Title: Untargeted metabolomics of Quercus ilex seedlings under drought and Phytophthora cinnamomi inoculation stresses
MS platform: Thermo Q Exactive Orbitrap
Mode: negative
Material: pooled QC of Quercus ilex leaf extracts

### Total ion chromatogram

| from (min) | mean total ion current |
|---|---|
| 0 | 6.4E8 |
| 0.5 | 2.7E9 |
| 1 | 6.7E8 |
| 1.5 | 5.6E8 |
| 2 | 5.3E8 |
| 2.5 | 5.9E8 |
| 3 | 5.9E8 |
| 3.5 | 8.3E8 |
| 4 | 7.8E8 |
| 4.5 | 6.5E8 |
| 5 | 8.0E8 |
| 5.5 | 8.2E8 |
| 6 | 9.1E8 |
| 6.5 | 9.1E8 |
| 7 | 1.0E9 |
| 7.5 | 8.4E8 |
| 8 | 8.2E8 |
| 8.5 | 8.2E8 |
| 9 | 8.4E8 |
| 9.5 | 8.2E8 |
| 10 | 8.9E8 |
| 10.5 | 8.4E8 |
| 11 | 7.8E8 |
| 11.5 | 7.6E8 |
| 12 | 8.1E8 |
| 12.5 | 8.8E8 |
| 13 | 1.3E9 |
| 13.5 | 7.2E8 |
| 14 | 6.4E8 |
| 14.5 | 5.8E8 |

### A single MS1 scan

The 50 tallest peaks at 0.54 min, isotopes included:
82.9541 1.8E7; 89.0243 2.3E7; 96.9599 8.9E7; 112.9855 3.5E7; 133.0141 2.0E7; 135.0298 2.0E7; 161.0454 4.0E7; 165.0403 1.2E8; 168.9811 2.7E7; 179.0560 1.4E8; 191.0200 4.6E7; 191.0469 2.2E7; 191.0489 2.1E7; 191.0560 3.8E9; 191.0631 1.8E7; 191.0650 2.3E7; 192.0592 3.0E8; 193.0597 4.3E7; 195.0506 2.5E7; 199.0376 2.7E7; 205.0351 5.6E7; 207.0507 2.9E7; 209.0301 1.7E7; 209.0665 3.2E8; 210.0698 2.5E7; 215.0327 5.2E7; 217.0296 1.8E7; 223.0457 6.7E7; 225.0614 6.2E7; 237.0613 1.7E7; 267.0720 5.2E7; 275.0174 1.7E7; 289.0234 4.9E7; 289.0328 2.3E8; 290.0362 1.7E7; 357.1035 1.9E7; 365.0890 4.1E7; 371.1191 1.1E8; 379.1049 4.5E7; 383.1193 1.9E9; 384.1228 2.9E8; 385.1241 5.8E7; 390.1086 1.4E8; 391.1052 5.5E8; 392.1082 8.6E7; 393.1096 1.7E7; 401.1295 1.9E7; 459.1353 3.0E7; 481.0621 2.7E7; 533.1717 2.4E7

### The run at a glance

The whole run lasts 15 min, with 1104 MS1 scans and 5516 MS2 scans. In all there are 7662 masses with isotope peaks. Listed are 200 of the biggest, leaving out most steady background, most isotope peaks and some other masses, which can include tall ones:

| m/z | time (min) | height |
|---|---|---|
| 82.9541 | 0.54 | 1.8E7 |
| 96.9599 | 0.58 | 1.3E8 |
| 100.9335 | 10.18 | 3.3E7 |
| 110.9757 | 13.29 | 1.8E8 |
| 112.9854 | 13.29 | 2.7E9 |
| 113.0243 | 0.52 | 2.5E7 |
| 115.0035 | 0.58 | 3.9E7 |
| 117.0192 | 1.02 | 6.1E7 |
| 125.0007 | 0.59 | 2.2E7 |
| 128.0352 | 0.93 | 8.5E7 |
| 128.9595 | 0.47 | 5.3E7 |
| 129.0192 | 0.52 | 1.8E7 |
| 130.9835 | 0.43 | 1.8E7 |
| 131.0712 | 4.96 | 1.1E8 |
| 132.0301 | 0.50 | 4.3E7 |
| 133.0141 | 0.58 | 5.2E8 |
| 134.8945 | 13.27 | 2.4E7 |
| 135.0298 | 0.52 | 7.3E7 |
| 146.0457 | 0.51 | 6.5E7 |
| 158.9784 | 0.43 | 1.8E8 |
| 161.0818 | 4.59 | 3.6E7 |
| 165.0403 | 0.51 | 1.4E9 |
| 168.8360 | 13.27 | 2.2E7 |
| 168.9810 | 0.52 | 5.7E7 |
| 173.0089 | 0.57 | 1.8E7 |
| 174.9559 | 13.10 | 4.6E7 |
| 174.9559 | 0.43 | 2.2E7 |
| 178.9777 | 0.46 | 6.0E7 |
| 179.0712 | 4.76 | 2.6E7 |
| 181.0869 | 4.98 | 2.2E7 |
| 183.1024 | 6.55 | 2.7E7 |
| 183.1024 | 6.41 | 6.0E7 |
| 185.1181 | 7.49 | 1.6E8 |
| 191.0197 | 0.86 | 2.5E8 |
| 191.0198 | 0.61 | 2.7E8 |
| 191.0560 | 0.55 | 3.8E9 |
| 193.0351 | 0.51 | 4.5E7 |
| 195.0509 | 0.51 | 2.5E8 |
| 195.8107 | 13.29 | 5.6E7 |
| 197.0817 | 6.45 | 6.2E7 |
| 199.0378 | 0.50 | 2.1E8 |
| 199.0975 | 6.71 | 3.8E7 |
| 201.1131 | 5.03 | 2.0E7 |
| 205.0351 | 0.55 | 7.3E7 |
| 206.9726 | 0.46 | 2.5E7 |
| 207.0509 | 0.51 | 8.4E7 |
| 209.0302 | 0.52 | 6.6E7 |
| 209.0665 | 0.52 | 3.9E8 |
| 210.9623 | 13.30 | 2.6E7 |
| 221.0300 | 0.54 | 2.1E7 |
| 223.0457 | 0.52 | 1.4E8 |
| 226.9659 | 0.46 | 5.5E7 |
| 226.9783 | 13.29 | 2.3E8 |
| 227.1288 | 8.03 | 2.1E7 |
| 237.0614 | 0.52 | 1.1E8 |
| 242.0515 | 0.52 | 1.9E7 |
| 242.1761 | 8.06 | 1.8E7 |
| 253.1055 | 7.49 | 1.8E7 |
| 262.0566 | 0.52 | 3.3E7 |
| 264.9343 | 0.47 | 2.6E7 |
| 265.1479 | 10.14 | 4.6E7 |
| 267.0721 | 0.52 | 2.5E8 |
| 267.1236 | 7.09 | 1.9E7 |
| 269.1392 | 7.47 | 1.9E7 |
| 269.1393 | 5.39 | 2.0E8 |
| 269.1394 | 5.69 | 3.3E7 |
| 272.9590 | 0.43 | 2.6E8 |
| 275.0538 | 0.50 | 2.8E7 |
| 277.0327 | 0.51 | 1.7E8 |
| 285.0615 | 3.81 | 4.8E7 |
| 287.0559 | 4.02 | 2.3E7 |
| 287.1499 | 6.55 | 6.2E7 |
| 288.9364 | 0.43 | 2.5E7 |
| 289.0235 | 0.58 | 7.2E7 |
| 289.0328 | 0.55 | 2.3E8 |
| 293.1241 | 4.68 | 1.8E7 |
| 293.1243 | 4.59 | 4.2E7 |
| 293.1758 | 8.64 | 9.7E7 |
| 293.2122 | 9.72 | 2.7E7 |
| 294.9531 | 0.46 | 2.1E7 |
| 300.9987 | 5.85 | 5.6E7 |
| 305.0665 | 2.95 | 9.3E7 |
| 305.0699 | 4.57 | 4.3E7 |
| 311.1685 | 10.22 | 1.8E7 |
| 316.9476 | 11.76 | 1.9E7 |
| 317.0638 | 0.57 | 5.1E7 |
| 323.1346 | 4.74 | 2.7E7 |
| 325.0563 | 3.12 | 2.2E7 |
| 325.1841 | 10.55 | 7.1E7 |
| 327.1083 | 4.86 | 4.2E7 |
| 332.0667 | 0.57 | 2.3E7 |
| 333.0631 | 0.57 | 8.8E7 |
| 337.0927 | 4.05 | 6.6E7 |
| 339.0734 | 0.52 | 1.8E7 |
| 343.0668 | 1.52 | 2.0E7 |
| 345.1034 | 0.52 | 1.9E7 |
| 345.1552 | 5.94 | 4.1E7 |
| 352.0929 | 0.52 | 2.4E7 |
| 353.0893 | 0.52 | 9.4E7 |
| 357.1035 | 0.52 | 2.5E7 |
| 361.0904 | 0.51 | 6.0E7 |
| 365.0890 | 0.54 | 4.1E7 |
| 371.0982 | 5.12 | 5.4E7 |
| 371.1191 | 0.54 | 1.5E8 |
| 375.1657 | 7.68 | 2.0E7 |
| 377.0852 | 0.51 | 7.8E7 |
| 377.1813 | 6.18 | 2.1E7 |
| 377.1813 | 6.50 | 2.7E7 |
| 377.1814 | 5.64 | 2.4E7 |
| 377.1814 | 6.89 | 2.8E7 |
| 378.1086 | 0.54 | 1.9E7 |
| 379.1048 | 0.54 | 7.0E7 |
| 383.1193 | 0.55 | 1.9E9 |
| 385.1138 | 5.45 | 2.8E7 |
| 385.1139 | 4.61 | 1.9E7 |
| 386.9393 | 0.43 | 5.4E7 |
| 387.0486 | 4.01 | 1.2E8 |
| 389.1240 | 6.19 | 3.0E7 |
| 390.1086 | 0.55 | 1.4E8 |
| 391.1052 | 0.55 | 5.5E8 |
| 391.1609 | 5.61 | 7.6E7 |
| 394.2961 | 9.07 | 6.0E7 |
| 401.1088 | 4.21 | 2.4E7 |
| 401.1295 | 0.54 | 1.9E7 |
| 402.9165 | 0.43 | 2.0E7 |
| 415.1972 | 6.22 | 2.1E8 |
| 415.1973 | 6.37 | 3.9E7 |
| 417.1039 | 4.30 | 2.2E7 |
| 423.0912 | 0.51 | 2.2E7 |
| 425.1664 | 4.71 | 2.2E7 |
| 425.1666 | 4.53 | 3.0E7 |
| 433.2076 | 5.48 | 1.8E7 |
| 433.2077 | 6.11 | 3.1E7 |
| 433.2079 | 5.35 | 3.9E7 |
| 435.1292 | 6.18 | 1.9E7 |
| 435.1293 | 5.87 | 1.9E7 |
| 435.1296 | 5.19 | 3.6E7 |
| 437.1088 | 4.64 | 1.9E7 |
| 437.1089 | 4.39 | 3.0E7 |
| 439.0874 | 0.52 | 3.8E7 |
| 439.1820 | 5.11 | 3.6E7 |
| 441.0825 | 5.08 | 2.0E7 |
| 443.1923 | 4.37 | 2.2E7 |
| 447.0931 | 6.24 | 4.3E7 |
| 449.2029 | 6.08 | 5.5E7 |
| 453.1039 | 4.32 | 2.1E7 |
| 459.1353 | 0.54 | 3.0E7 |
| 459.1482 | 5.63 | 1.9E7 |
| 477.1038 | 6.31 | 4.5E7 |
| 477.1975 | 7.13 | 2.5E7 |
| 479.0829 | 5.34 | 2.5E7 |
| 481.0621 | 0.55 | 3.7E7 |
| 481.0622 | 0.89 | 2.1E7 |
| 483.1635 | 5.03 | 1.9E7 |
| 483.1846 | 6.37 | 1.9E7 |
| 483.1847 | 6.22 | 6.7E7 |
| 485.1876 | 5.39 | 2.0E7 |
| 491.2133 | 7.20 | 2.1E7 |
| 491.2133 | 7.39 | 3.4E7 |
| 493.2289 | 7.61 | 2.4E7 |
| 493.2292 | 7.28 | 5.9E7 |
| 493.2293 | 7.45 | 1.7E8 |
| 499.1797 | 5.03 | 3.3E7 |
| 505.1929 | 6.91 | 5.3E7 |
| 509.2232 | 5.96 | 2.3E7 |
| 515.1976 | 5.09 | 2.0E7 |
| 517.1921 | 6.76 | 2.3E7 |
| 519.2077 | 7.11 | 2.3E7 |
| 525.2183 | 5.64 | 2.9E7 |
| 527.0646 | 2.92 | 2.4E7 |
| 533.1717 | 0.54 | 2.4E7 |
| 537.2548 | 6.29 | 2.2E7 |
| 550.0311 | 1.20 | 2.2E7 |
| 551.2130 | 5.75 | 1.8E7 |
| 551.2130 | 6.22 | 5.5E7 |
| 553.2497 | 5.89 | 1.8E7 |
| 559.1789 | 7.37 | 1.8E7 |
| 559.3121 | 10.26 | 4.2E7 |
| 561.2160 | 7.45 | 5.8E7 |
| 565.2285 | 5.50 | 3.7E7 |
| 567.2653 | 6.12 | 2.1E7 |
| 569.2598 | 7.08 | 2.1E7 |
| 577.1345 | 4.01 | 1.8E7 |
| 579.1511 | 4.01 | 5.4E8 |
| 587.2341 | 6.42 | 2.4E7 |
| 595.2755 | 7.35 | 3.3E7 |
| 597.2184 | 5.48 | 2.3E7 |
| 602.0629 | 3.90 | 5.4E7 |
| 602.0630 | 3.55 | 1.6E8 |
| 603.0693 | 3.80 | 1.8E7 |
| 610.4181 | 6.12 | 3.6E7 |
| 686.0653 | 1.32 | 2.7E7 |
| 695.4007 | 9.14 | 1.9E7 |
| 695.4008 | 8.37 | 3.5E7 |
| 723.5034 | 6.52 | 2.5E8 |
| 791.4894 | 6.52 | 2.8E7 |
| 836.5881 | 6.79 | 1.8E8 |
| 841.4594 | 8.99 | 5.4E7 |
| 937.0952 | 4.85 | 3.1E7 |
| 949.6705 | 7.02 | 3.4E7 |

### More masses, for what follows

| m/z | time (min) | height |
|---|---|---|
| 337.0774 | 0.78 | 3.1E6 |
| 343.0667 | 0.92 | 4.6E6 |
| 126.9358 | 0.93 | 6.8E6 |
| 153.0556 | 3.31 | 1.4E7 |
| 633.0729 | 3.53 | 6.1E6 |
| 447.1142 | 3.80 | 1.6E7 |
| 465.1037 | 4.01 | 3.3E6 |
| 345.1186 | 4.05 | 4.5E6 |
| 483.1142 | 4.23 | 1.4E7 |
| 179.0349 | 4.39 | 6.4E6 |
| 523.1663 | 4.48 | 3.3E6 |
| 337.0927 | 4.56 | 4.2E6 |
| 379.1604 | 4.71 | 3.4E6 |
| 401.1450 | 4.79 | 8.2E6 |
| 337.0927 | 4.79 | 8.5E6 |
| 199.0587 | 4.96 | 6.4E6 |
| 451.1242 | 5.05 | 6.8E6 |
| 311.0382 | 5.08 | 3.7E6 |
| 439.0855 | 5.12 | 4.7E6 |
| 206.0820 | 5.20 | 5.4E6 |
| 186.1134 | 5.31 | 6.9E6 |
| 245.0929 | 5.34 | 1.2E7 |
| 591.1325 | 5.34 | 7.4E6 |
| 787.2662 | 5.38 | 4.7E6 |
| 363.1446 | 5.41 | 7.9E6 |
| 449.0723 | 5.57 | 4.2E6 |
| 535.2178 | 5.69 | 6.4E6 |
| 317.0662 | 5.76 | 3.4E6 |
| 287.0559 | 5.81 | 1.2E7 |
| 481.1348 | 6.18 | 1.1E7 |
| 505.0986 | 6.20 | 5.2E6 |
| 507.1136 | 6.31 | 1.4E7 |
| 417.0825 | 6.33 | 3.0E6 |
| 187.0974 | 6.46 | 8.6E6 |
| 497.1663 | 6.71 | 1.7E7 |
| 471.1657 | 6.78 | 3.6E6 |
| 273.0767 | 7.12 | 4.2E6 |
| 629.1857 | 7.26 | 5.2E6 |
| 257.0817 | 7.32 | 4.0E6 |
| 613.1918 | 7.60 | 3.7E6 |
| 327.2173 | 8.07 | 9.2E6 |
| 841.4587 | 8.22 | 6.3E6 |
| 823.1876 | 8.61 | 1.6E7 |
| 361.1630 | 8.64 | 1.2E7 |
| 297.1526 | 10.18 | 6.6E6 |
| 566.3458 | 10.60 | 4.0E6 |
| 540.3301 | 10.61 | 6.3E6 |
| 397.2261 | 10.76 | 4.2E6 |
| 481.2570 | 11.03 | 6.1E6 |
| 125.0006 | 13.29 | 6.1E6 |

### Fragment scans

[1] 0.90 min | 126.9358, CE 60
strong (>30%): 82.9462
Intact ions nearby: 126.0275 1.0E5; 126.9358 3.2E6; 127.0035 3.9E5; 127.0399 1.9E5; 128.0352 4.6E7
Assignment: [M-H]- of C2H2Cl2O2; best candidate, uncertain: Dichloroacetic acid, O=C(O)C(Cl)Cl. A better scan would help confirm this.
Peaks: 82.9462 CHCl2- (CO2 lost)
Structure candidates for C2H2Cl2O2 [M-H]-, most likely first: Dichloroacetic acid, O=C(O)C(Cl)Cl, p=54%; 2,2-dichloroethene-1,1-diol, OC(O)=C(Cl)Cl, p=7%; not listed, p=39%

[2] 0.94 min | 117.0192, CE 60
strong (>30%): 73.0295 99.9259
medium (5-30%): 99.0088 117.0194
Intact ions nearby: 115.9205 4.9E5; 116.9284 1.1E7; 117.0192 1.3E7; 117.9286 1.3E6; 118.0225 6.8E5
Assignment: Likely Succinic acid, O=C(O)CCC(=O)O (C4H6O4, [M-H]-).
Peaks: 117.0194 C4H5O4- (precursor); 99.0088 C4H3O3- (H2O lost); 73.0295 C3H5O2- (CO2 lost)
Structure candidates for C4H6O4 [M-H]-, most likely first: Succinic acid, O=C(O)CCC(=O)O, p=75%; not listed, p=25%

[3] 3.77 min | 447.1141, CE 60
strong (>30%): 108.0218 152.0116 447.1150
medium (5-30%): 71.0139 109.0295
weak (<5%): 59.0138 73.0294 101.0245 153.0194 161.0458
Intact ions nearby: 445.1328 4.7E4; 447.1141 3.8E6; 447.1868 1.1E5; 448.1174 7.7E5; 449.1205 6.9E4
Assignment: Tentatively O=C(O)c1cc(OC2OC(CO)C(O)C(O)C2OC2OCC(O)(CO)C2O)ccc1O or a related isomer (C18H24O13, [M-H]-). Class: Organooxygen compounds.
Peaks: 447.1150 C18H23O13- (precursor); 152.0116 C7H4O4-•; 109.0295 C6H5O2-; 108.0218 C6H4O2-•; 71.0139 C3H3O2-

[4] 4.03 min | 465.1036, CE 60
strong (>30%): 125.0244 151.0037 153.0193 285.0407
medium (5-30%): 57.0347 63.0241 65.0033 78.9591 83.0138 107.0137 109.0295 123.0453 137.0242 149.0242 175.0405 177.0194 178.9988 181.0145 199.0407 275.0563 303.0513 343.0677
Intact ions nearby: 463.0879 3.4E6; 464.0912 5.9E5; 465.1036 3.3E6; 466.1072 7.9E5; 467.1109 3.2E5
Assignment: [M-H]- of C21H22O12. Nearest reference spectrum Taxifolin 7-glucoside, O=C1c2c(O)cc(OC3OC(CO)C(O)C(O)C3O)cc2OC(c2ccc(O)c(O)c2)C1O; the fit is partial, so an isomer is as likely.
Peaks: 285.0407 C15H9O6- (C6H12O6 lost); 275.0563 C14H11O6- (C7H10O6 lost); 199.0407 C12H7O3-; 181.0145 C8H5O5-; 177.0194 C9H5O4-; 175.0405 C10H7O3-; 153.0193 C7H5O4-; 149.0242 C8H5O3-; 137.0242 C7H5O3-; 125.0244 C6H5O3-; 123.0453 C7H7O2-; 109.0295 C6H5O2-; 83.0138 C4H3O2-; 65.0033 C4HO-; 57.0347 C3H5O-

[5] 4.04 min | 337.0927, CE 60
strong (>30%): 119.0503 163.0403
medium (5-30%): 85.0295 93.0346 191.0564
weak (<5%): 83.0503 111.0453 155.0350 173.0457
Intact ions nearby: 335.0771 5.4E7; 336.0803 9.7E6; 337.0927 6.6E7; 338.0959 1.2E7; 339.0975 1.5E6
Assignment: C16H18O8, seen as [M-H]-. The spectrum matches 1,3,4-trihydroxy-5-[(E)-3-(4-hydroxyphenyl)prop-2-enoyl]oxycyclohexane-1-carboxylic acid, O=C(C=Cc1ccc(O)cc1)OC1CC(O)(C(=O)O)CC(O)C1O (MSI level 2).
Peaks: 191.0564 C7H11O6- quinate; 173.0457 C7H9O5- (*C1CC(O)(C(=O)O)CC(O)C1O); 163.0403 C9H7O3- coumarate; 155.0350 C7H7O4- (C9H10O4 lost); 119.0503 C8H7O- (*C=Cc1ccc(O)cc1); 111.0453 C6H7O2-; 93.0346 C6H5O- (*c1ccc(O)cc1); 85.0295 C4H5O2-; 83.0503 C5H7O-

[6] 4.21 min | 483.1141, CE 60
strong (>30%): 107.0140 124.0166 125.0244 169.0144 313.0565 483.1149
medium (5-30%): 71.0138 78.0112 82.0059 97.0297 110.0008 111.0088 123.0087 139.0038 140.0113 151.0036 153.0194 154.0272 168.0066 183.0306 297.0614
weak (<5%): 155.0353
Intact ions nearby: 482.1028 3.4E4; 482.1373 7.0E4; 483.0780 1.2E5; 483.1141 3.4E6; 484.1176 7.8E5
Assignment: Tentatively COc1cc(OC2OC(COC(=O)c3cc(O)c(O)c(O)c3)C(O)C(O)C2O)cc(O)c1OC or a related isomer (C21H24O13, [M-H]-).
Peaks: 483.1149 C21H23O13- (precursor); 313.0565 C13H13O9- (C8H10O4 lost); 297.0614 C13H13O8- (C8H10O5 lost); 183.0306 C8H7O5-; 169.0144 C7H5O5-; 168.0066 C7H4O5-•; 155.0353 C7H7O4-; 154.0272 C7H6O4-•; 153.0194 C7H5O4-; 125.0244 C6H5O3-; 124.0166 C6H4O3-•; 111.0088 C5H3O3-; 97.0297 C5H5O2-; 71.0138 C3H3O2-
Structure candidates for C21H24O13 [M-H]-, most likely first: COc1cc(OC2OC(COC(=O)c3cc(O)c(O)c(O)c3)C(O)C(O)C2O)cc(O)c1OC, p=7%; COc1cc(OC2OC(COC(=O)c3cc(O)c(O)c(O)c3)C(O)C(O)C2O)cc(OC)c1O, p=3%; not listed, p=90%

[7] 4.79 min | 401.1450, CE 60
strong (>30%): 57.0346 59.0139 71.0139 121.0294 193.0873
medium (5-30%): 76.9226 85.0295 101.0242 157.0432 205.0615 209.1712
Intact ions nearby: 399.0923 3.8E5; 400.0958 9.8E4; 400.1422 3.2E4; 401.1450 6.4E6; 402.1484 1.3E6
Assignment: Tentatively Zingerone I(2)-glucopyranoside, COc1cc(CCC(C)=O)ccc1OC1OC(CO)C(O)C(O)C1O or a related isomer (C17H24O8, [M+HCOO]-).
Peaks: 193.0873 C11H13O3-; 121.0294 C7H5O2-; 101.0242 C4H5O3-; 85.0295 C4H5O2-; 71.0139 C3H3O2-; 59.0139 C2H3O2-; 57.0346 C3H5O-
Structure candidates for C17H24O8 [M+HCOO]-, most likely first: Zingerone I(2)-glucopyranoside, COc1cc(CCC(C)=O)ccc1OC1OC(CO)C(O)C(O)C1O, p=41%; COc1cc(CCC(=O)CC2OC(CO)C(O)C(O)C2O)ccc1O, p=3%; not listed, p=56%

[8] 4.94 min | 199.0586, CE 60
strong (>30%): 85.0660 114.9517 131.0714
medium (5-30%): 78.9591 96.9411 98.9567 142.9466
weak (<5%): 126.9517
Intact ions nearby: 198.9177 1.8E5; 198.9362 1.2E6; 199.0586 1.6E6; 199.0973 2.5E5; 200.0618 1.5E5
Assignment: [M-H+HCOONa]- of C6H12O3; best candidate, uncertain: 2-Hydroxy-4-methylpentanoic acid, CC(C)CC(O)C(=O)O. Class: Fatty Acyls. Another ion of the same compound would help confirm this. The spectrum may be mixed.
Peaks: 131.0714 C6H11O3- (CHNaO2 lost); 85.0660 C5H9O- (C2H3NaO4 lost)

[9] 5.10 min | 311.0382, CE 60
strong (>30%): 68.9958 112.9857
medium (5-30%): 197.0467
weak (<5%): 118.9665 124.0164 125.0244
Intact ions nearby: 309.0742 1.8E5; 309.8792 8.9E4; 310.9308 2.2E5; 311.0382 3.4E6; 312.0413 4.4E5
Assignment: Ethyl gallate, CCOC(=O)c1cc(O)c(O)c(O)c1; C9H10O5, [M+CF3COO]-. No standard was run. Class: Benzene and substituted derivatives. Another ion of the same compound would help confirm this.
Peaks: 112.9857 C2F3O2- (C9H10O5 lost); 68.9958 CF3-

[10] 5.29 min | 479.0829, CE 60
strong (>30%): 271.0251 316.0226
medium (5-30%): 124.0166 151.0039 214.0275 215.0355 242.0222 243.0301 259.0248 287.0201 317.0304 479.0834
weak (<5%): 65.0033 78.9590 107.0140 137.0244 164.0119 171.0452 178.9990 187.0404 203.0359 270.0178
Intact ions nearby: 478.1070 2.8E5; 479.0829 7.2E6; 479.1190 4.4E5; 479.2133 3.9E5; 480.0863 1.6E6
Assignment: Putatively Myricetin-3-O-galactoside (C21H20O13, [M-H]-): O=c1c(OC2OC(CO)C(O)C(O)C2O)c(-c2cc(O)c(O)c(O)c2)oc2cc(O)cc(O)c12 No standard was run, so an isomer is possible.
Peaks: 479.0834 C21H19O13- (precursor); 317.0304 C15H9O8- (C6H10O5 lost); 316.0226 C15H8O8-•; 259.0248 C13H7O6-; 243.0301 C13H7O5-; 215.0355 C12H7O4-; 203.0359 C11H7O4-; 187.0404 C11H7O3-; 171.0452 C11H7O2-; 137.0244 C7H5O3-; 65.0033 C4HO-

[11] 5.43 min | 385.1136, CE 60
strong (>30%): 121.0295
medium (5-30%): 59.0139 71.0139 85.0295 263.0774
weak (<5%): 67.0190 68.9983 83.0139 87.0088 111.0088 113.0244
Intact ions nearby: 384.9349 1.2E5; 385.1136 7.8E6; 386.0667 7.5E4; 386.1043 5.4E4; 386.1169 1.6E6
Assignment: Tentatively COC1C(C(=O)O)OC(OCC(O)COC(=O)c2ccccc2)C(O)C1O or a related isomer (C17H22O10, [M-H]-).
Peaks: 263.0774 C10H15O8- (C7H6O2 lost); 121.0295 C7H5O2-; 85.0295 C4H5O2-; 71.0139 C3H3O2-; 68.9983 C3HO2-; 59.0139 C2H3O2-

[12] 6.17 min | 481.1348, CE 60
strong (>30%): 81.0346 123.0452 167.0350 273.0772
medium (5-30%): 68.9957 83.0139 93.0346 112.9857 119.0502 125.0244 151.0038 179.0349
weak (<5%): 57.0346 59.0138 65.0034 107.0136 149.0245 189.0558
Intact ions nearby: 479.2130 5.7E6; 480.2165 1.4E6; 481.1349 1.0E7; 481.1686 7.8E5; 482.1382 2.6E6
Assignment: C21H24O10, seen as [M+HCOO]-. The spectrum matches Phloridzin, O=C(CCc1ccc(O)cc1)c1c(O)cc(O)cc1OC1OC(CO)C(O)C(O)C1O (MSI level 2). Could also be Trilobatin (O=C(CCc1ccc(O)cc1)c1c(O)cc(OC2OC(CO)C(O)C(O)C2O)cc1O).
Peaks: 273.0772 C15H13O5-; 189.0558 C11H9O3-; 179.0349 C9H7O4-; 167.0350 C8H7O4-; 149.0245 C8H5O3-; 125.0244 C6H5O3-; 123.0452 C7H7O2-; 119.0502 C8H7O-; 93.0346 C6H5O-; 83.0139 C4H3O2-; 81.0346 C5H5O-; 65.0034 C4HO-; 59.0138 C2H3O2-; 57.0346 C3H5O-

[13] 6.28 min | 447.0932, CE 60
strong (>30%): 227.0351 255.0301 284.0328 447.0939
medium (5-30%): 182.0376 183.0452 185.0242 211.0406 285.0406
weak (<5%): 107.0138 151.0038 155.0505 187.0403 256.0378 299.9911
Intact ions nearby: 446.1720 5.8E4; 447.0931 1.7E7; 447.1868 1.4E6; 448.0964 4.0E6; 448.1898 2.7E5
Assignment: Level 2: Kaempferol-3-O-glucoside | C21H20O11 | [M-H]- | O=c1c(OC2OC(CO)C(O)C(O)C2O)c(-c2ccc(O)cc2)oc2cc(O)cc(O)c12 Stereochemistry is not determined.
Peaks: 447.0939 C21H19O11- (precursor); 285.0406 C15H9O6- (C6H10O5 lost); 284.0328 C15H8O6-•; 227.0351 C13H7O4-; 211.0406 C13H7O3-; 187.0403 C11H7O3-; 183.0452 C12H7O2-; 155.0505 C11H7O-

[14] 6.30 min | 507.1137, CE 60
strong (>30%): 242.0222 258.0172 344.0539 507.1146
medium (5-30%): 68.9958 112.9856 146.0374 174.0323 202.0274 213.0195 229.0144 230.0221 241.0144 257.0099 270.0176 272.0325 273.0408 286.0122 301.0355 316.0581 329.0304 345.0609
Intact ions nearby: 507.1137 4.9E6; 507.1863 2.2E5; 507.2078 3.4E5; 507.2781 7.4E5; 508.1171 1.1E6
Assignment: Tentatively Syringetin-3-O-glucoside, COc1cc(-c2oc3cc(O)cc(O)c3c(=O)c2OC2OC(CO)C(O)C(O)C2O)cc(OC)c1O or a related isomer (C23H24O13, [M-H]-).
Peaks: 507.1146 C23H23O13- (precursor); 345.0609 C17H13O8- (C6H10O5 lost); 344.0539 C17H12O8-•; 329.0304 C16H9O8- (C7H14O5 lost); 301.0355 C15H9O7-; 273.0408 C14H9O6-; 272.0325 C14H8O6-•; 202.0274 C11H6O4-•; 174.0323 C10H6O3-•
Structure candidates for C23H24O13 [M-H]-, most likely first: Syringetin-3-O-glucoside, COc1cc(-c2oc3cc(O)cc(O)c3c(=O)c2OC2OC(CO)C(O)C(O)C2O)cc(OC)c1O, p=20%; not listed, p=80%

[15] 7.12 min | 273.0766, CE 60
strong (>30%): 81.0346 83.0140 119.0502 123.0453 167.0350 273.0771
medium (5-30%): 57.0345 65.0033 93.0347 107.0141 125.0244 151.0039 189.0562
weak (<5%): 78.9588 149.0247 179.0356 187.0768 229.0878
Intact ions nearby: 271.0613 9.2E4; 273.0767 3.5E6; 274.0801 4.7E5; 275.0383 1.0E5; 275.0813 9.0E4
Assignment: C15H14O5, seen as [M-H]-. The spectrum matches phloretin, Oc1cc(O)c(C(=O)CCc2ccc(O)cc2)c(O)c1 (MSI level 2).
Peaks: 273.0771 C15H13O5- (precursor); 189.0562 C11H9O3- (C4H4O2 lost); 167.0350 C8H7O4- (*CC(=O)c1c(O)cc(O)cc1O); 125.0244 C6H5O3- (*c1c(O)cc(O)cc1O); 123.0453 C7H7O2- (C8H6O3 lost); 119.0502 C8H7O- (*CCc1ccc(O)cc1); 93.0347 C6H5O- (*c1ccc(O)cc1); 83.0140 C4H3O2- (C11H10O3 lost); 81.0346 C5H5O- (C10H8O4 lost); 65.0033 C4HO-; 57.0345 C3H5O-

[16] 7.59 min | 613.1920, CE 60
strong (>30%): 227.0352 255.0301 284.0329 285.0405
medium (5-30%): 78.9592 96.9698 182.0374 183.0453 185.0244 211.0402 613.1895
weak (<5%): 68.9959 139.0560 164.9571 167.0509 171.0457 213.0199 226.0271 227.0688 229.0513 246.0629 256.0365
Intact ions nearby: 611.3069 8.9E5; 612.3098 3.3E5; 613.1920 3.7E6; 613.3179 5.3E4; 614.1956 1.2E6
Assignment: Tentatively CC(C)(O)C1CC=C(C(=O)OCC2OC(Oc3c(-c4ccc(O)cc4)oc4cc(O)cc(O)c4c3=O)C(O)C(O)C2O)CC1 or a related isomer (C31H34O13, [M-H]-). Class: Flavonoids.
Peaks: 613.1895 C31H33O13- (precursor); 285.0405 C15H9O6-; 284.0329 C15H8O6-•; 227.0352 C13H7O4-; 211.0402 C13H7O3-; 183.0453 C12H7O2-
Structure candidates for C31H34O13 [M-H]-, most likely first: CC(C)(O)C1CC=C(C(=O)OCC2OC(Oc3c(-c4ccc(O)cc4)oc4cc(O)cc(O)c4c3=O)C(O)C(O)C2O)CC1, p=39%; not listed, p=61%

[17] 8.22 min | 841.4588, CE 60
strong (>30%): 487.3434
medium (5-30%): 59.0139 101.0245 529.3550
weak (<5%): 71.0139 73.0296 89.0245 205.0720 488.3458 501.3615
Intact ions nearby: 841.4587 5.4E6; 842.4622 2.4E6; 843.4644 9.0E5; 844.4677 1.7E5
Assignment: Tentatively CC1OC(OC2C(OC(=O)C34CCC(C)(C)CC3C3=CCC5C6(C)CC(O)C(O)C(C)(CO)C6CCC5(C)C3(C)CC4)OC(CO)C(O)C2O)C(O)C(O)C1O or a related isomer (C42H68O14, [M+HCOO]-). Class: Prenol lipids.
Peaks: 529.3550 C32H49O6-; 487.3434 C30H47O5-; 101.0245 C4H5O3-; 89.0245 C3H5O3-; 71.0139 C3H3O2-; 59.0139 C2H3O2-

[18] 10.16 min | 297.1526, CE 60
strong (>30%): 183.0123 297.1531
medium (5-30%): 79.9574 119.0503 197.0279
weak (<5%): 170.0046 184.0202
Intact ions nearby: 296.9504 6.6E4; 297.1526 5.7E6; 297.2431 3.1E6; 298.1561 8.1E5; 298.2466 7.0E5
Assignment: Tentatively 4-decan-3-ylbenzenesulfonic acid, CCCCCCCC(CC)c1ccc(S(=O)(=O)O)cc1 or a related isomer (C16H26O3S, [M-H]-).
Peaks: 297.1531 C16H25O3S- (precursor); 197.0279 C9H9O3S- (C7H16 lost); 183.0123 C8H7O3S- (C8H18 lost); 119.0503 C8H7O- (C8H18O2S lost)
Structure candidates for C16H26O3S [M-H]-, most likely first: 4-decan-3-ylbenzenesulfonic acid, CCCCCCCC(CC)c1ccc(S(=O)(=O)O)cc1, p=26%; 4-decan-5-ylbenzenesulfonic acid, CCCCCC(CCCC)c1ccc(S(=O)(=O)O)cc1, p=13%; C10-LAS, CCCCCCC(CCC)c1ccc(S(=O)(=O)O)cc1, p=10%; 4-decan-2-ylbenzenesulfonic acid, CCCCCCCCC(C)c1ccc(S(=O)(=O)O)cc1, p=9%; not listed, p=42%

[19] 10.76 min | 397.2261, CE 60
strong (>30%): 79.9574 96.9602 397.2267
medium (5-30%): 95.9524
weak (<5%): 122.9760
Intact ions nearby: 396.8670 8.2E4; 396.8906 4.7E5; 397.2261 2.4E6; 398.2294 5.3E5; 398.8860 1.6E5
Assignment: Tentatively 2-[2-(2-dodecoxyethoxy)ethoxy]ethyl hydrogen sulfate, CCCCCCCCCCCCOCCOCCOCCOS(=O)(=O)O or a related isomer (C18H38O7S, [M-H]-).
Peaks: 397.2267 C18H37O7S- (precursor); 122.9760 C2H3O4S-; 96.9602 HO4S-

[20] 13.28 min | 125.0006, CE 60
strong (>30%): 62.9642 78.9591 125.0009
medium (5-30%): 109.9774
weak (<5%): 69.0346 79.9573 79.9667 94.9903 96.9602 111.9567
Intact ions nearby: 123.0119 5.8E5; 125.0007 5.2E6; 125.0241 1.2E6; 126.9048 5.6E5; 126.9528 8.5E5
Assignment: [M-H]- of C2H7O4P; best candidate, uncertain: Dimethyl phosphate, COP(=O)(O)OC. Class: Organic phosphoric acids and derivatives.
Peaks: 125.0009 C2H6O4P- (precursor); 78.9591 O3P- (C2H6O lost)
Structure candidates for C2H7O4P [M-H]-, most likely first: Dimethyl phosphate, COP(=O)(O)OC, p=53%; not listed, p=47%

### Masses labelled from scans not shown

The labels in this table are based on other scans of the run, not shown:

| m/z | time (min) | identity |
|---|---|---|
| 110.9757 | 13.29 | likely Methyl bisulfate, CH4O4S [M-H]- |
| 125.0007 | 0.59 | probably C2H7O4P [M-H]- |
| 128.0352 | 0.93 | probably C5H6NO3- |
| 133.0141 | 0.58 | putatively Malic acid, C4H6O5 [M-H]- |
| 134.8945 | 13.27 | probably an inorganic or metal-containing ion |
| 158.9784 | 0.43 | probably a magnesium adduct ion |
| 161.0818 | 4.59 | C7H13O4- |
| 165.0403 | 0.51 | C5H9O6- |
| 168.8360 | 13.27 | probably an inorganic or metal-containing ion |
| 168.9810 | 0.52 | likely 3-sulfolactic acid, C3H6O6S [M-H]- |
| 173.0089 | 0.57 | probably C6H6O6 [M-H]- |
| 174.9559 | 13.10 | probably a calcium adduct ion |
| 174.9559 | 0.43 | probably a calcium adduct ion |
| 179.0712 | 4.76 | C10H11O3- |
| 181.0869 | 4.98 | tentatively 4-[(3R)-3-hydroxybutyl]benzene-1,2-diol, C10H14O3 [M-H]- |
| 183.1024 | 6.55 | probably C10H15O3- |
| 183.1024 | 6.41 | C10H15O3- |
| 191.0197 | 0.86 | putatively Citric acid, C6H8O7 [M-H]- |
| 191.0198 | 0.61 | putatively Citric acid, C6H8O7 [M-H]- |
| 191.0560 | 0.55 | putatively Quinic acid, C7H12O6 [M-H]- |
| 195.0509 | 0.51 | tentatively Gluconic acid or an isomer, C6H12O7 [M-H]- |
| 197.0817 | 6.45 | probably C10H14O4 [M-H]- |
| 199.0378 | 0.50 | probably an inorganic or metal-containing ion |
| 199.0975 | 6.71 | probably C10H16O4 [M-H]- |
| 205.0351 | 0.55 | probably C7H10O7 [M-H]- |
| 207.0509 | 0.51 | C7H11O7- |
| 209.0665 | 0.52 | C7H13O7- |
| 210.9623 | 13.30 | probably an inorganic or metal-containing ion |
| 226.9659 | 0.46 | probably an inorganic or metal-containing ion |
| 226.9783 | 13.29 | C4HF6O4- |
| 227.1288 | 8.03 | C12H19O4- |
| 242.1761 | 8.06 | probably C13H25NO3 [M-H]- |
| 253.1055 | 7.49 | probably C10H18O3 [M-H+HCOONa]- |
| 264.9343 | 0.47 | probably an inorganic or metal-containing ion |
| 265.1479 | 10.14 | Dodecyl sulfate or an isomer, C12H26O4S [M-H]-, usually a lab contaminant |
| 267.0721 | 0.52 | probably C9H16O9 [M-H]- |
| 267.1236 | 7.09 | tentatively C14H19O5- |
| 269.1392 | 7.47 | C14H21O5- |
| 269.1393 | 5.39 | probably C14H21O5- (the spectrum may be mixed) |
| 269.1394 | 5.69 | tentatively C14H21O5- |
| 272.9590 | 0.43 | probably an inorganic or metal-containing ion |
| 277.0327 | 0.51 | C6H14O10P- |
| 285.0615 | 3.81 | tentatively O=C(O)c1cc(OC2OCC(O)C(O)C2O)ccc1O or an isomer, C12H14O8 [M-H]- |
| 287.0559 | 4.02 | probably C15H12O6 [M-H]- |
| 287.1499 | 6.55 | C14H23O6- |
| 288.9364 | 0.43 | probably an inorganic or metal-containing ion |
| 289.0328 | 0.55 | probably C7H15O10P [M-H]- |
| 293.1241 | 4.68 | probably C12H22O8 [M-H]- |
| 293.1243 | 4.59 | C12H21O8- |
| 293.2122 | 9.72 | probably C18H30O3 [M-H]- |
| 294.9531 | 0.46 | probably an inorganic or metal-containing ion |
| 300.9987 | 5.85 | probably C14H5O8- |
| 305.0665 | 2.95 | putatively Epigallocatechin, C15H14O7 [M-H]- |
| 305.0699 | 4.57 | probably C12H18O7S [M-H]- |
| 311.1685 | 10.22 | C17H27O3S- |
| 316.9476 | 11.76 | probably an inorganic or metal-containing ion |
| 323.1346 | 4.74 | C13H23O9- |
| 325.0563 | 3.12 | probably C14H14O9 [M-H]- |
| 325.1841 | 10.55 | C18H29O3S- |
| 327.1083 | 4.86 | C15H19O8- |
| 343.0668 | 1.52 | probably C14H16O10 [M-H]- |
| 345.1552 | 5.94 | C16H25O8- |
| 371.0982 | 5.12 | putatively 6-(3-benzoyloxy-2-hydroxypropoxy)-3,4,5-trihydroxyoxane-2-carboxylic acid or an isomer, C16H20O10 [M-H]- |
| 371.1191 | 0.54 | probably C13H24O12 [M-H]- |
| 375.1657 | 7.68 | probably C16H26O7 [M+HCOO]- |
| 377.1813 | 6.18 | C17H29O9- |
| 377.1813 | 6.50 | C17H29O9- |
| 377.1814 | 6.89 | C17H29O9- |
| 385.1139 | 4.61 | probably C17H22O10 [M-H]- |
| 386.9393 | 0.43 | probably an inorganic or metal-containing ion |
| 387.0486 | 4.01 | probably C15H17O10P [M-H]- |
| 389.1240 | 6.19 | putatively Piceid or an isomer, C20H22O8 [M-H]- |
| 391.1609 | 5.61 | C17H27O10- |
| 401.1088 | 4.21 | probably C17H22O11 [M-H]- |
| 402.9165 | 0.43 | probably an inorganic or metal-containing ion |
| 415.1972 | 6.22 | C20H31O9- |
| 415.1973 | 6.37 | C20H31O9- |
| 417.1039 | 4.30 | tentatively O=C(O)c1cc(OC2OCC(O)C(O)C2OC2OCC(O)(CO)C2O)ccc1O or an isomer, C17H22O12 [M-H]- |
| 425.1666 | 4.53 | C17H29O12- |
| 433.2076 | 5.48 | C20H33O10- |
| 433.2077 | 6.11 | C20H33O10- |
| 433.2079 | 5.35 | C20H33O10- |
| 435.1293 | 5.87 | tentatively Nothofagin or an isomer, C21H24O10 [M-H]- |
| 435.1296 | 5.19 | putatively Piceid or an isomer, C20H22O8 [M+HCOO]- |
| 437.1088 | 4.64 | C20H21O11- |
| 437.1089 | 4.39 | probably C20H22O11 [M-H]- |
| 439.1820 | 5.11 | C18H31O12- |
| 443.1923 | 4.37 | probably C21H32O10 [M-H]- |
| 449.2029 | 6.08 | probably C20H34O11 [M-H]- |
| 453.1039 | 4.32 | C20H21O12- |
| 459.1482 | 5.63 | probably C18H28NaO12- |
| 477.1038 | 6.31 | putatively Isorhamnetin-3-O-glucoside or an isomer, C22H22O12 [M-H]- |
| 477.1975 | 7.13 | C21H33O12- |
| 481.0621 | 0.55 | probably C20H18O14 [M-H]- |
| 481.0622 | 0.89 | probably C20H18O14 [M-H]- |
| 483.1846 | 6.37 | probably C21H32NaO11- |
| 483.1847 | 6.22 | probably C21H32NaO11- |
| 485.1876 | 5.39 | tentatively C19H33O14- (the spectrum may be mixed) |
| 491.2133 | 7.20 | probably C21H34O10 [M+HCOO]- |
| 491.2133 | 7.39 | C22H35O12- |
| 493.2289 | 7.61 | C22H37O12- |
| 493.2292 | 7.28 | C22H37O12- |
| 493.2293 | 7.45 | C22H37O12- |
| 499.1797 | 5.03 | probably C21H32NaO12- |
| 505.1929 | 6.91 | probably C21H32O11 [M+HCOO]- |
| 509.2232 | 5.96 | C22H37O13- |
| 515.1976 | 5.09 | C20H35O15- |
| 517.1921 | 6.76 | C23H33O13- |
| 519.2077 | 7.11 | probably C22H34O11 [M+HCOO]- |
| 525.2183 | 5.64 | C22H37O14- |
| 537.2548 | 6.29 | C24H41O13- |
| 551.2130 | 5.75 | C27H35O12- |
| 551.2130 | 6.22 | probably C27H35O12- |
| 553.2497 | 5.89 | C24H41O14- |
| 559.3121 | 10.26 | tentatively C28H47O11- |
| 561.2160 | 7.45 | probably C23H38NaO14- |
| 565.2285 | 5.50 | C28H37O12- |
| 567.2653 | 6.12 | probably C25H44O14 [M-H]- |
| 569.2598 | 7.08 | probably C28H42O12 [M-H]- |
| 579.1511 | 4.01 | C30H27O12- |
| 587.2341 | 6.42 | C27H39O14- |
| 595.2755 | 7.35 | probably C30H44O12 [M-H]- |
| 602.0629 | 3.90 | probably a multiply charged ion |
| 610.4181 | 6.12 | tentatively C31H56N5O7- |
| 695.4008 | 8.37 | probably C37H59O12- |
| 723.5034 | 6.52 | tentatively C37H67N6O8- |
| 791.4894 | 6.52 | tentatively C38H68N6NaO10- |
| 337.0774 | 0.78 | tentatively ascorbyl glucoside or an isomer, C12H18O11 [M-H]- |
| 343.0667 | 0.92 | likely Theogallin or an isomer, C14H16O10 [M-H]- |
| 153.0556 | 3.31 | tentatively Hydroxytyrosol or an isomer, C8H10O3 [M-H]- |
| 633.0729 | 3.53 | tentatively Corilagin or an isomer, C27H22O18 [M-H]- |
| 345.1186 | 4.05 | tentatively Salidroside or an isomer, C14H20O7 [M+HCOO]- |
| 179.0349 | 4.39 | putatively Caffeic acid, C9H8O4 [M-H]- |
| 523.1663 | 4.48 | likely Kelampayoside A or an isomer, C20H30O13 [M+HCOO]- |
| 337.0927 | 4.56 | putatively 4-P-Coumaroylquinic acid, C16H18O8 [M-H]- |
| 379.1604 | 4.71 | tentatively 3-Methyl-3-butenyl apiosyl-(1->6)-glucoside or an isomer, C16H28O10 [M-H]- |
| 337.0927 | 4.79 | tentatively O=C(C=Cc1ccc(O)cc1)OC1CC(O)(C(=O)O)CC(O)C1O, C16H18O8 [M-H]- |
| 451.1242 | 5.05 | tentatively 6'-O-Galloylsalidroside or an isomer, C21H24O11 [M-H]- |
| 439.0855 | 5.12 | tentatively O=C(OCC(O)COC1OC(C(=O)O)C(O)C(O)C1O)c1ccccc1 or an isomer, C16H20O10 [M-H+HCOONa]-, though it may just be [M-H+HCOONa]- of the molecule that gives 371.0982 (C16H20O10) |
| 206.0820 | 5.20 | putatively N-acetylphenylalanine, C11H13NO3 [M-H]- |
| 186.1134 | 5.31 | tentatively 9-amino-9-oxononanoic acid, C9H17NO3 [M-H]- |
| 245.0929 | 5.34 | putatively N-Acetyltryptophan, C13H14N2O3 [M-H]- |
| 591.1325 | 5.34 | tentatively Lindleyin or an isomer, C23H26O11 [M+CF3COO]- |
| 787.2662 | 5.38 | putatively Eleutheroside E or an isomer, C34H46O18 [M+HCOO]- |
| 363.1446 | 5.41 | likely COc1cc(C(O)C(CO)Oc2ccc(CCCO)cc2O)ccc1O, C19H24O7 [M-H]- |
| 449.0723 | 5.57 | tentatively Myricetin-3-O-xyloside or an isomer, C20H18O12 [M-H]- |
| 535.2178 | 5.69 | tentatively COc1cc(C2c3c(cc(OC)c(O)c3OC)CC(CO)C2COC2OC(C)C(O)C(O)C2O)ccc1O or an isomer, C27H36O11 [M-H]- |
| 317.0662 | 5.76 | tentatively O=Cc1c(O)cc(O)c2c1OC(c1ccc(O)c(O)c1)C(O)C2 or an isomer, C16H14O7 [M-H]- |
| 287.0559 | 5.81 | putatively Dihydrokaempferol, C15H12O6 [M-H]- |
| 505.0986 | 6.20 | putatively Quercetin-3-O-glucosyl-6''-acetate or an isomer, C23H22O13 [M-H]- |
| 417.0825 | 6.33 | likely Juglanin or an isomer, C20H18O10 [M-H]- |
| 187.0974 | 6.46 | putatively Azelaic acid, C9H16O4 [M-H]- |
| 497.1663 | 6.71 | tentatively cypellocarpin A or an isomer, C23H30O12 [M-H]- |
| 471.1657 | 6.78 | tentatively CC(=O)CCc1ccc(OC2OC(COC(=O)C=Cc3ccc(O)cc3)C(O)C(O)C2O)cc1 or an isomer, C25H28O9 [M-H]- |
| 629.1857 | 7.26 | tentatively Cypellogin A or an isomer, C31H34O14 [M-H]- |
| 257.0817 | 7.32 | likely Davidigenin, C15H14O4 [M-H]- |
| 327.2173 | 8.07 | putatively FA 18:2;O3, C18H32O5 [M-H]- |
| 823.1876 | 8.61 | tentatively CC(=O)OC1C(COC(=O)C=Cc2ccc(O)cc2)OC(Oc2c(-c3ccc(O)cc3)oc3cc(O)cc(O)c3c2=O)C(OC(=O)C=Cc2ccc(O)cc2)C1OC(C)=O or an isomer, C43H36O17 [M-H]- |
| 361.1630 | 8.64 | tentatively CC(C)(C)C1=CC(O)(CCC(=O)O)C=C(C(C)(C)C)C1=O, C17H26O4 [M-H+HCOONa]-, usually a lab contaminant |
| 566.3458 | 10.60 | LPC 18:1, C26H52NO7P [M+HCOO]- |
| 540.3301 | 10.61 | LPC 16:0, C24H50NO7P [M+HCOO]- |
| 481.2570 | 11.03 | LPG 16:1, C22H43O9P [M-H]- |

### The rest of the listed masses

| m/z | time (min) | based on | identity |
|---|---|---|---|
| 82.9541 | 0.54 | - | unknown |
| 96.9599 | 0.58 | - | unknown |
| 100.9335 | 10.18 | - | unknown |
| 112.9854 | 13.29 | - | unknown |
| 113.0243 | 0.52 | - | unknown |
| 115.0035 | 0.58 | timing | probably [M-H-H2O]- of the molecule that gives 133.0141 (putatively Malic acid) |
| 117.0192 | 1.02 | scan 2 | likely Succinic acid, C4H6O4 [M-H]- |
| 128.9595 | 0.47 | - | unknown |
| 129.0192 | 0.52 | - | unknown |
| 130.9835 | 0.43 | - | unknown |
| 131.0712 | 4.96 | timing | probably [M-H]- of the molecule that gives 199.0587 (tentatively 2-Hydroxy-4-methylpentanoic acid) |
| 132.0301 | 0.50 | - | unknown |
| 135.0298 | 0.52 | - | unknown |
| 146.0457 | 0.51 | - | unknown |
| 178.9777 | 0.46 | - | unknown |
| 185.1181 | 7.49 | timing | probably [M-H]- of the molecule that gives 253.1055 (C10H18O3) |
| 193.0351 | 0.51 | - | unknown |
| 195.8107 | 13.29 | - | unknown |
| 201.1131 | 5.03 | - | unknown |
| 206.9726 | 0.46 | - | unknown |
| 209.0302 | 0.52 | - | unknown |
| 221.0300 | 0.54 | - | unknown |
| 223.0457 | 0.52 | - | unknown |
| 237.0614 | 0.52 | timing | probably [M+HCOO]- of the molecule that gives 191.0560 (putatively Quinic acid) |
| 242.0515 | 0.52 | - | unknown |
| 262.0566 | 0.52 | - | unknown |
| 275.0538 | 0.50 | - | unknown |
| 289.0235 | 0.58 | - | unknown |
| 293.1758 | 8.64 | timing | probably [M-H]- of the molecule that gives 361.1630 (tentatively CC(C)(C)C1=CC(O)(CCC(=O)O)C=C(C(C)(C)C)C1=O), usually a lab contaminant |
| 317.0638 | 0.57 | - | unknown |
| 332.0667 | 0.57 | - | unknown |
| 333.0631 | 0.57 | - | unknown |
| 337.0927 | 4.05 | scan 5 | putatively 1,3,4-trihydroxy-5-[(E)-3-(4-hydroxyphenyl)prop-2-enoyl]oxycyclohexane-1-carboxylic acid, C16H18O8 [M-H]- |
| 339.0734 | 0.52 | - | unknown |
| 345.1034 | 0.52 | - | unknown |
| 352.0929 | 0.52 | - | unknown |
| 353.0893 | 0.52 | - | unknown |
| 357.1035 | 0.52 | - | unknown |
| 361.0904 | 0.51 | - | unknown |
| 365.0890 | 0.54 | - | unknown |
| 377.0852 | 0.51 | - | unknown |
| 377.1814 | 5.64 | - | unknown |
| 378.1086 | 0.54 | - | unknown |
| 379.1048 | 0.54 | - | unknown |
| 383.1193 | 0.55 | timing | probably [2M-H]- of the molecule that gives 191.0560 (putatively Quinic acid) |
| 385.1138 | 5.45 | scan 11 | tentatively COC1C(C(=O)O)OC(OCC(O)COC(=O)c2ccccc2)C(O)C1O or an isomer, C17H22O10 [M-H]- |
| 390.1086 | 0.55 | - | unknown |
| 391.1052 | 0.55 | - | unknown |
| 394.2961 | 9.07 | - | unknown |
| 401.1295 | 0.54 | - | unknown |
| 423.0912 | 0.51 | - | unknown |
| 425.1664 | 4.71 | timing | probably [M+HCOO]- of the molecule that gives 379.1604 (tentatively 3-Methyl-3-butenyl apiosyl-(1->6)-glucoside or an isomer) |
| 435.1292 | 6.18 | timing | probably [M-H]- of the molecule that gives 481.1348 (putatively Phloridzin or an isomer) |
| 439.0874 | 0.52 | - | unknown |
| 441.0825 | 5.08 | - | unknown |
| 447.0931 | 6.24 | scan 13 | putatively Kaempferol-3-O-glucoside or an isomer, C21H20O11 [M-H]- |
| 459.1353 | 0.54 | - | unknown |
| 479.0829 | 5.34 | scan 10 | putatively Myricetin-3-O-galactoside or an isomer, C21H20O13 [M-H]- |
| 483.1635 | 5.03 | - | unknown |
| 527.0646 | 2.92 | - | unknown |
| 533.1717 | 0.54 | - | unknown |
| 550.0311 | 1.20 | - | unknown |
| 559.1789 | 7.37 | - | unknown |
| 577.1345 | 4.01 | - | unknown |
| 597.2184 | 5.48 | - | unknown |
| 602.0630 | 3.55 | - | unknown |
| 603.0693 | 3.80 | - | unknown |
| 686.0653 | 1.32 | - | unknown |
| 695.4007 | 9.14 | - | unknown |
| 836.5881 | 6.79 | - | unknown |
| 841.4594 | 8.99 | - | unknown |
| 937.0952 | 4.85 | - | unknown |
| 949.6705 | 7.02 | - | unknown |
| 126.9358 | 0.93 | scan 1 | tentatively Dichloroacetic acid, C2H2Cl2O2 [M-H]- |
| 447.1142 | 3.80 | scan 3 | tentatively O=C(O)c1cc(OC2OC(CO)C(O)C(O)C2OC2OCC(O)(CO)C2O)ccc1O or an isomer, C18H24O13 [M-H]- |
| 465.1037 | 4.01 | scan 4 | tentatively Taxifolin 7-glucoside or an isomer, C21H22O12 [M-H]- |
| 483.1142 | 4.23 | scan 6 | tentatively COc1cc(OC2OC(COC(=O)c3cc(O)c(O)c(O)c3)C(O)C(O)C2O)cc(O)c1OC or an isomer, C21H24O13 [M-H]- |
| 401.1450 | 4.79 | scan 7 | tentatively Zingerone I(2)-glucopyranoside or an isomer, C17H24O8 [M+HCOO]- |
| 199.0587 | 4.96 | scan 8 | tentatively 2-Hydroxy-4-methylpentanoic acid, C6H12O3 [M-H+HCOONa]- (the spectrum may be mixed) |
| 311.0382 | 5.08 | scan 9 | likely Ethyl gallate, C9H10O5 [M+CF3COO]- |
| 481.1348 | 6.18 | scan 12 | putatively Phloridzin or an isomer, C21H24O10 [M+HCOO]- |
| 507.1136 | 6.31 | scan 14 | tentatively Syringetin-3-O-glucoside or an isomer, C23H24O13 [M-H]- |
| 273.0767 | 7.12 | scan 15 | putatively phloretin, C15H14O5 [M-H]- |
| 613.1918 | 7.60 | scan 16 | tentatively CC(C)(O)C1CC=C(C(=O)OCC2OC(Oc3c(-c4ccc(O)cc4)oc4cc(O)cc(O)c4c3=O)C(O)C(O)C2O)CC1 or an isomer, C31H34O13 [M-H]- |
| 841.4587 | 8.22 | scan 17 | tentatively CC1OC(OC2C(OC(=O)C34CCC(C)(C)CC3C3=CCC5C6(C)CC(O)C(O)C(C)(CO)C6CCC5(C)C3(C)CC4)OC(CO)C(O)C2O)C(O)C(O)C1O or an isomer, C42H68O14 [M+HCOO]- |
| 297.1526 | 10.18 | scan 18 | tentatively 4-decan-3-ylbenzenesulfonic acid or an isomer, C16H26O3S [M-H]-, usually a lab contaminant |
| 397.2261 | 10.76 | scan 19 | tentatively 2-[2-(2-dodecoxyethoxy)ethoxy]ethyl hydrogen sulfate or an isomer, C18H38O7S [M-H]-, usually a lab contaminant |
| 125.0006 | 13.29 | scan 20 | tentatively Dimethyl phosphate, C2H7O4P [M-H]- |

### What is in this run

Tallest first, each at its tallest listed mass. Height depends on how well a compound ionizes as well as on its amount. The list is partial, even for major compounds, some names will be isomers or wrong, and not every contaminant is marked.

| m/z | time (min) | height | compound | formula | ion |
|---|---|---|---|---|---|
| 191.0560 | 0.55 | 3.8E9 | putatively Quinic acid | C7H12O6 | [M-H]- |
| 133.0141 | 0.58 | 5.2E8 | putatively Malic acid | C4H6O5 | [M-H]- |
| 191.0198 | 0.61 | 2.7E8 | putatively Citric acid | C6H8O7 | [M-H]- |
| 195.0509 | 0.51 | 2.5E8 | tentatively Gluconic acid or an isomer | C6H12O7 | [M-H]- |
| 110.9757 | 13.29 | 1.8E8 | likely Methyl bisulfate | CH4O4S | [M-H]- |
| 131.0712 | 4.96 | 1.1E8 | tentatively 2-Hydroxy-4-methylpentanoic acid (the spectrum may be mixed) | C6H12O3 | probably [M-H]- |
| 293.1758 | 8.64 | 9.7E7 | tentatively CC(C)(C)C1=CC(O)(CCC(=O)O)C=C(C(C)(C)C)C1=O, usually a lab contaminant | C17H26O4 | probably [M-H]- |
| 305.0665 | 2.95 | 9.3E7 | putatively Epigallocatechin | C15H14O7 | [M-H]- |
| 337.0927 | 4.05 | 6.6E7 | putatively 1,3,4-trihydroxy-5-[(E)-3-(4-hydroxyphenyl)prop-2-enoyl]oxycyclohexane-1-carboxylic acid | C16H18O8 | [M-H]- |
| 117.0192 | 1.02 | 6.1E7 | likely Succinic acid | C4H6O4 | [M-H]- |
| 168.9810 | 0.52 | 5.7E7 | likely 3-sulfolactic acid | C3H6O6S | [M-H]- |
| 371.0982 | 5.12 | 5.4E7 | putatively 6-(3-benzoyloxy-2-hydroxypropoxy)-3,4,5-trihydroxyoxane-2-carboxylic acid or an isomer | C16H20O10 | [M-H]- |
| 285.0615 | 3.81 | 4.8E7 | tentatively O=C(O)c1cc(OC2OCC(O)C(O)C2O)ccc1O or an isomer | C12H14O8 | [M-H]- |
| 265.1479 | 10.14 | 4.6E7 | Dodecyl sulfate or an isomer, usually a lab contaminant | C12H26O4S | [M-H]- |
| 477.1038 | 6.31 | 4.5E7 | putatively Isorhamnetin-3-O-glucoside or an isomer | C22H22O12 | [M-H]- |
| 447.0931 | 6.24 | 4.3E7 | putatively Kaempferol-3-O-glucoside or an isomer | C21H20O11 | [M-H]- |
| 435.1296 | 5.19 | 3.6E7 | putatively Piceid or an isomer | C20H22O8 | [M+HCOO]- |
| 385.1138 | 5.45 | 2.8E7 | tentatively COC1C(C(=O)O)OC(OCC(O)COC(=O)c2ccccc2)C(O)C1O or an isomer | C17H22O10 | [M-H]- |
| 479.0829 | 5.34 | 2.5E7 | putatively Myricetin-3-O-galactoside or an isomer | C21H20O13 | [M-H]- |
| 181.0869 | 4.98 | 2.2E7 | tentatively 4-[(3R)-3-hydroxybutyl]benzene-1,2-diol | C10H14O3 | [M-H]- |
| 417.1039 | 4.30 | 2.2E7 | tentatively O=C(O)c1cc(OC2OCC(O)C(O)C2OC2OCC(O)(CO)C2O)ccc1O or an isomer | C17H22O12 | [M-H]- |
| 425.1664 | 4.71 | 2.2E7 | tentatively 3-Methyl-3-butenyl apiosyl-(1->6)-glucoside or an isomer | C16H28O10 | probably [M+HCOO]- |
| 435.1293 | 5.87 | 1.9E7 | tentatively Nothofagin or an isomer | C21H24O10 | [M-H]- |
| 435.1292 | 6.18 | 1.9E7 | putatively Phloridzin or an isomer | C21H24O10 | probably [M-H]- |
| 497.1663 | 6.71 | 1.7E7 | tentatively cypellocarpin A or an isomer | C23H30O12 | [M-H]- |
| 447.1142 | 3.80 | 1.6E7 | tentatively O=C(O)c1cc(OC2OC(CO)C(O)C(O)C2OC2OCC(O)(CO)C2O)ccc1O or an isomer | C18H24O13 | [M-H]- |
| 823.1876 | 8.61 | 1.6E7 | tentatively CC(=O)OC1C(COC(=O)C=Cc2ccc(O)cc2)OC(Oc2c(-c3ccc(O)cc3)oc3cc(O)cc(O)c3c2=O)C(OC(=O)C=Cc2ccc(O)cc2)C1OC(C)=O or an isomer | C43H36O17 | [M-H]- |
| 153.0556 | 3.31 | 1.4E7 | tentatively Hydroxytyrosol or an isomer | C8H10O3 | [M-H]- |
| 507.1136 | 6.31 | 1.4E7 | tentatively Syringetin-3-O-glucoside or an isomer | C23H24O13 | [M-H]- |
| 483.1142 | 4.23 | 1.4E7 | tentatively COc1cc(OC2OC(COC(=O)c3cc(O)c(O)c(O)c3)C(O)C(O)C2O)cc(O)c1OC or an isomer | C21H24O13 | [M-H]- |
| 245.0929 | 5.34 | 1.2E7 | putatively N-Acetyltryptophan | C13H14N2O3 | [M-H]- |
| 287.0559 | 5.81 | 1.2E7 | putatively Dihydrokaempferol | C15H12O6 | [M-H]- |
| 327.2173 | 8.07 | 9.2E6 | putatively FA 18:2;O3 | C18H32O5 | [M-H]- |
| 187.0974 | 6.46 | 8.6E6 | putatively Azelaic acid | C9H16O4 | [M-H]- |
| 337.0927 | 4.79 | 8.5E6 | tentatively O=C(C=Cc1ccc(O)cc1)OC1CC(O)(C(=O)O)CC(O)C1O | C16H18O8 | [M-H]- |
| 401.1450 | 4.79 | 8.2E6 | tentatively Zingerone I(2)-glucopyranoside or an isomer | C17H24O8 | [M+HCOO]- |
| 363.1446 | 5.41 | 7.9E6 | likely COc1cc(C(O)C(CO)Oc2ccc(CCCO)cc2O)ccc1O | C19H24O7 | [M-H]- |
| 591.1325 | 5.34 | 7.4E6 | tentatively Lindleyin or an isomer | C23H26O11 | [M+CF3COO]- |
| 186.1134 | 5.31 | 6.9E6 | tentatively 9-amino-9-oxononanoic acid | C9H17NO3 | [M-H]- |
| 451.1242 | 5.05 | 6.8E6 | tentatively 6'-O-Galloylsalidroside or an isomer | C21H24O11 | [M-H]- |
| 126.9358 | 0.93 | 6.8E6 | tentatively Dichloroacetic acid | C2H2Cl2O2 | [M-H]- |
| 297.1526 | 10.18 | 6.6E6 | tentatively 4-decan-3-ylbenzenesulfonic acid or an isomer, usually a lab contaminant | C16H26O3S | [M-H]- |
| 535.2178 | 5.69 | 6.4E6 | tentatively COc1cc(C2c3c(cc(OC)c(O)c3OC)CC(CO)C2COC2OC(C)C(O)C(O)C2O)ccc1O or an isomer | C27H36O11 | [M-H]- |
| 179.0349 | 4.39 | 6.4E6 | putatively Caffeic acid | C9H8O4 | [M-H]- |
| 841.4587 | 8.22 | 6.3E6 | tentatively CC1OC(OC2C(OC(=O)C34CCC(C)(C)CC3C3=CCC5C6(C)CC(O)C(O)C(C)(CO)C6CCC5(C)C3(C)CC4)OC(CO)C(O)C2O)C(O)C(O)C1O or an isomer | C42H68O14 | [M+HCOO]- |
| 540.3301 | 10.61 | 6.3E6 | LPC 16:0 | C24H50NO7P | [M+HCOO]- |
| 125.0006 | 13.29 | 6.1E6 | tentatively Dimethyl phosphate | C2H7O4P | [M-H]- |
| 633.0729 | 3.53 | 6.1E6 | tentatively Corilagin or an isomer | C27H22O18 | [M-H]- |
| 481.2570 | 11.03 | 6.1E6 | LPG 16:1 | C22H43O9P | [M-H]- |
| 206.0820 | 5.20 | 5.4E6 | putatively N-acetylphenylalanine | C11H13NO3 | [M-H]- |
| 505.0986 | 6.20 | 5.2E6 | putatively Quercetin-3-O-glucosyl-6''-acetate or an isomer | C23H22O13 | [M-H]- |
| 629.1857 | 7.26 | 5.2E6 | tentatively Cypellogin A or an isomer | C31H34O14 | [M-H]- |
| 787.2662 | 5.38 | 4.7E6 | putatively Eleutheroside E or an isomer | C34H46O18 | [M+HCOO]- |
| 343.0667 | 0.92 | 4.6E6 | likely Theogallin or an isomer | C14H16O10 | [M-H]- |
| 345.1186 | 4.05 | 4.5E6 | tentatively Salidroside or an isomer | C14H20O7 | [M+HCOO]- |
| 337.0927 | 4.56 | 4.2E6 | putatively 4-P-Coumaroylquinic acid | C16H18O8 | [M-H]- |
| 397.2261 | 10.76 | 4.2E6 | tentatively 2-[2-(2-dodecoxyethoxy)ethoxy]ethyl hydrogen sulfate or an isomer, usually a lab contaminant | C18H38O7S | [M-H]- |
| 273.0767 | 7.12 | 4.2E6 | putatively phloretin | C15H14O5 | [M-H]- |
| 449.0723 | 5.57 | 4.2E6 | tentatively Myricetin-3-O-xyloside or an isomer | C20H18O12 | [M-H]- |
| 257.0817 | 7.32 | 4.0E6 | likely Davidigenin | C15H14O4 | [M-H]- |
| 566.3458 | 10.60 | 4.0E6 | LPC 18:1 | C26H52NO7P | [M+HCOO]- |
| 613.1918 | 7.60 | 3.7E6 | tentatively CC(C)(O)C1CC=C(C(=O)OCC2OC(Oc3c(-c4ccc(O)cc4)oc4cc(O)cc(O)c4c3=O)C(O)C(O)C2O)CC1 or an isomer | C31H34O13 | [M-H]- |
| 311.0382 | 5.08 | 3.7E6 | likely Ethyl gallate | C9H10O5 | [M+CF3COO]- |
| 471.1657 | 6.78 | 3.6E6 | tentatively CC(=O)CCc1ccc(OC2OC(COC(=O)C=Cc3ccc(O)cc3)C(O)C(O)C2O)cc1 or an isomer | C25H28O9 | [M-H]- |
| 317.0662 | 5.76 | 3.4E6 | tentatively O=Cc1c(O)cc(O)c2c1OC(c1ccc(O)c(O)c1)C(O)C2 or an isomer | C16H14O7 | [M-H]- |
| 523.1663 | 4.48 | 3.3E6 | likely Kelampayoside A or an isomer | C20H30O13 | [M+HCOO]- |
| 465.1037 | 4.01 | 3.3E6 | tentatively Taxifolin 7-glucoside or an isomer | C21H22O12 | [M-H]- |
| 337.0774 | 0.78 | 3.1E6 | tentatively ascorbyl glucoside or an isomer | C12H18O11 | [M-H]- |
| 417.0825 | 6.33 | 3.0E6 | likely Juglanin or an isomer | C20H18O10 | [M-H]- |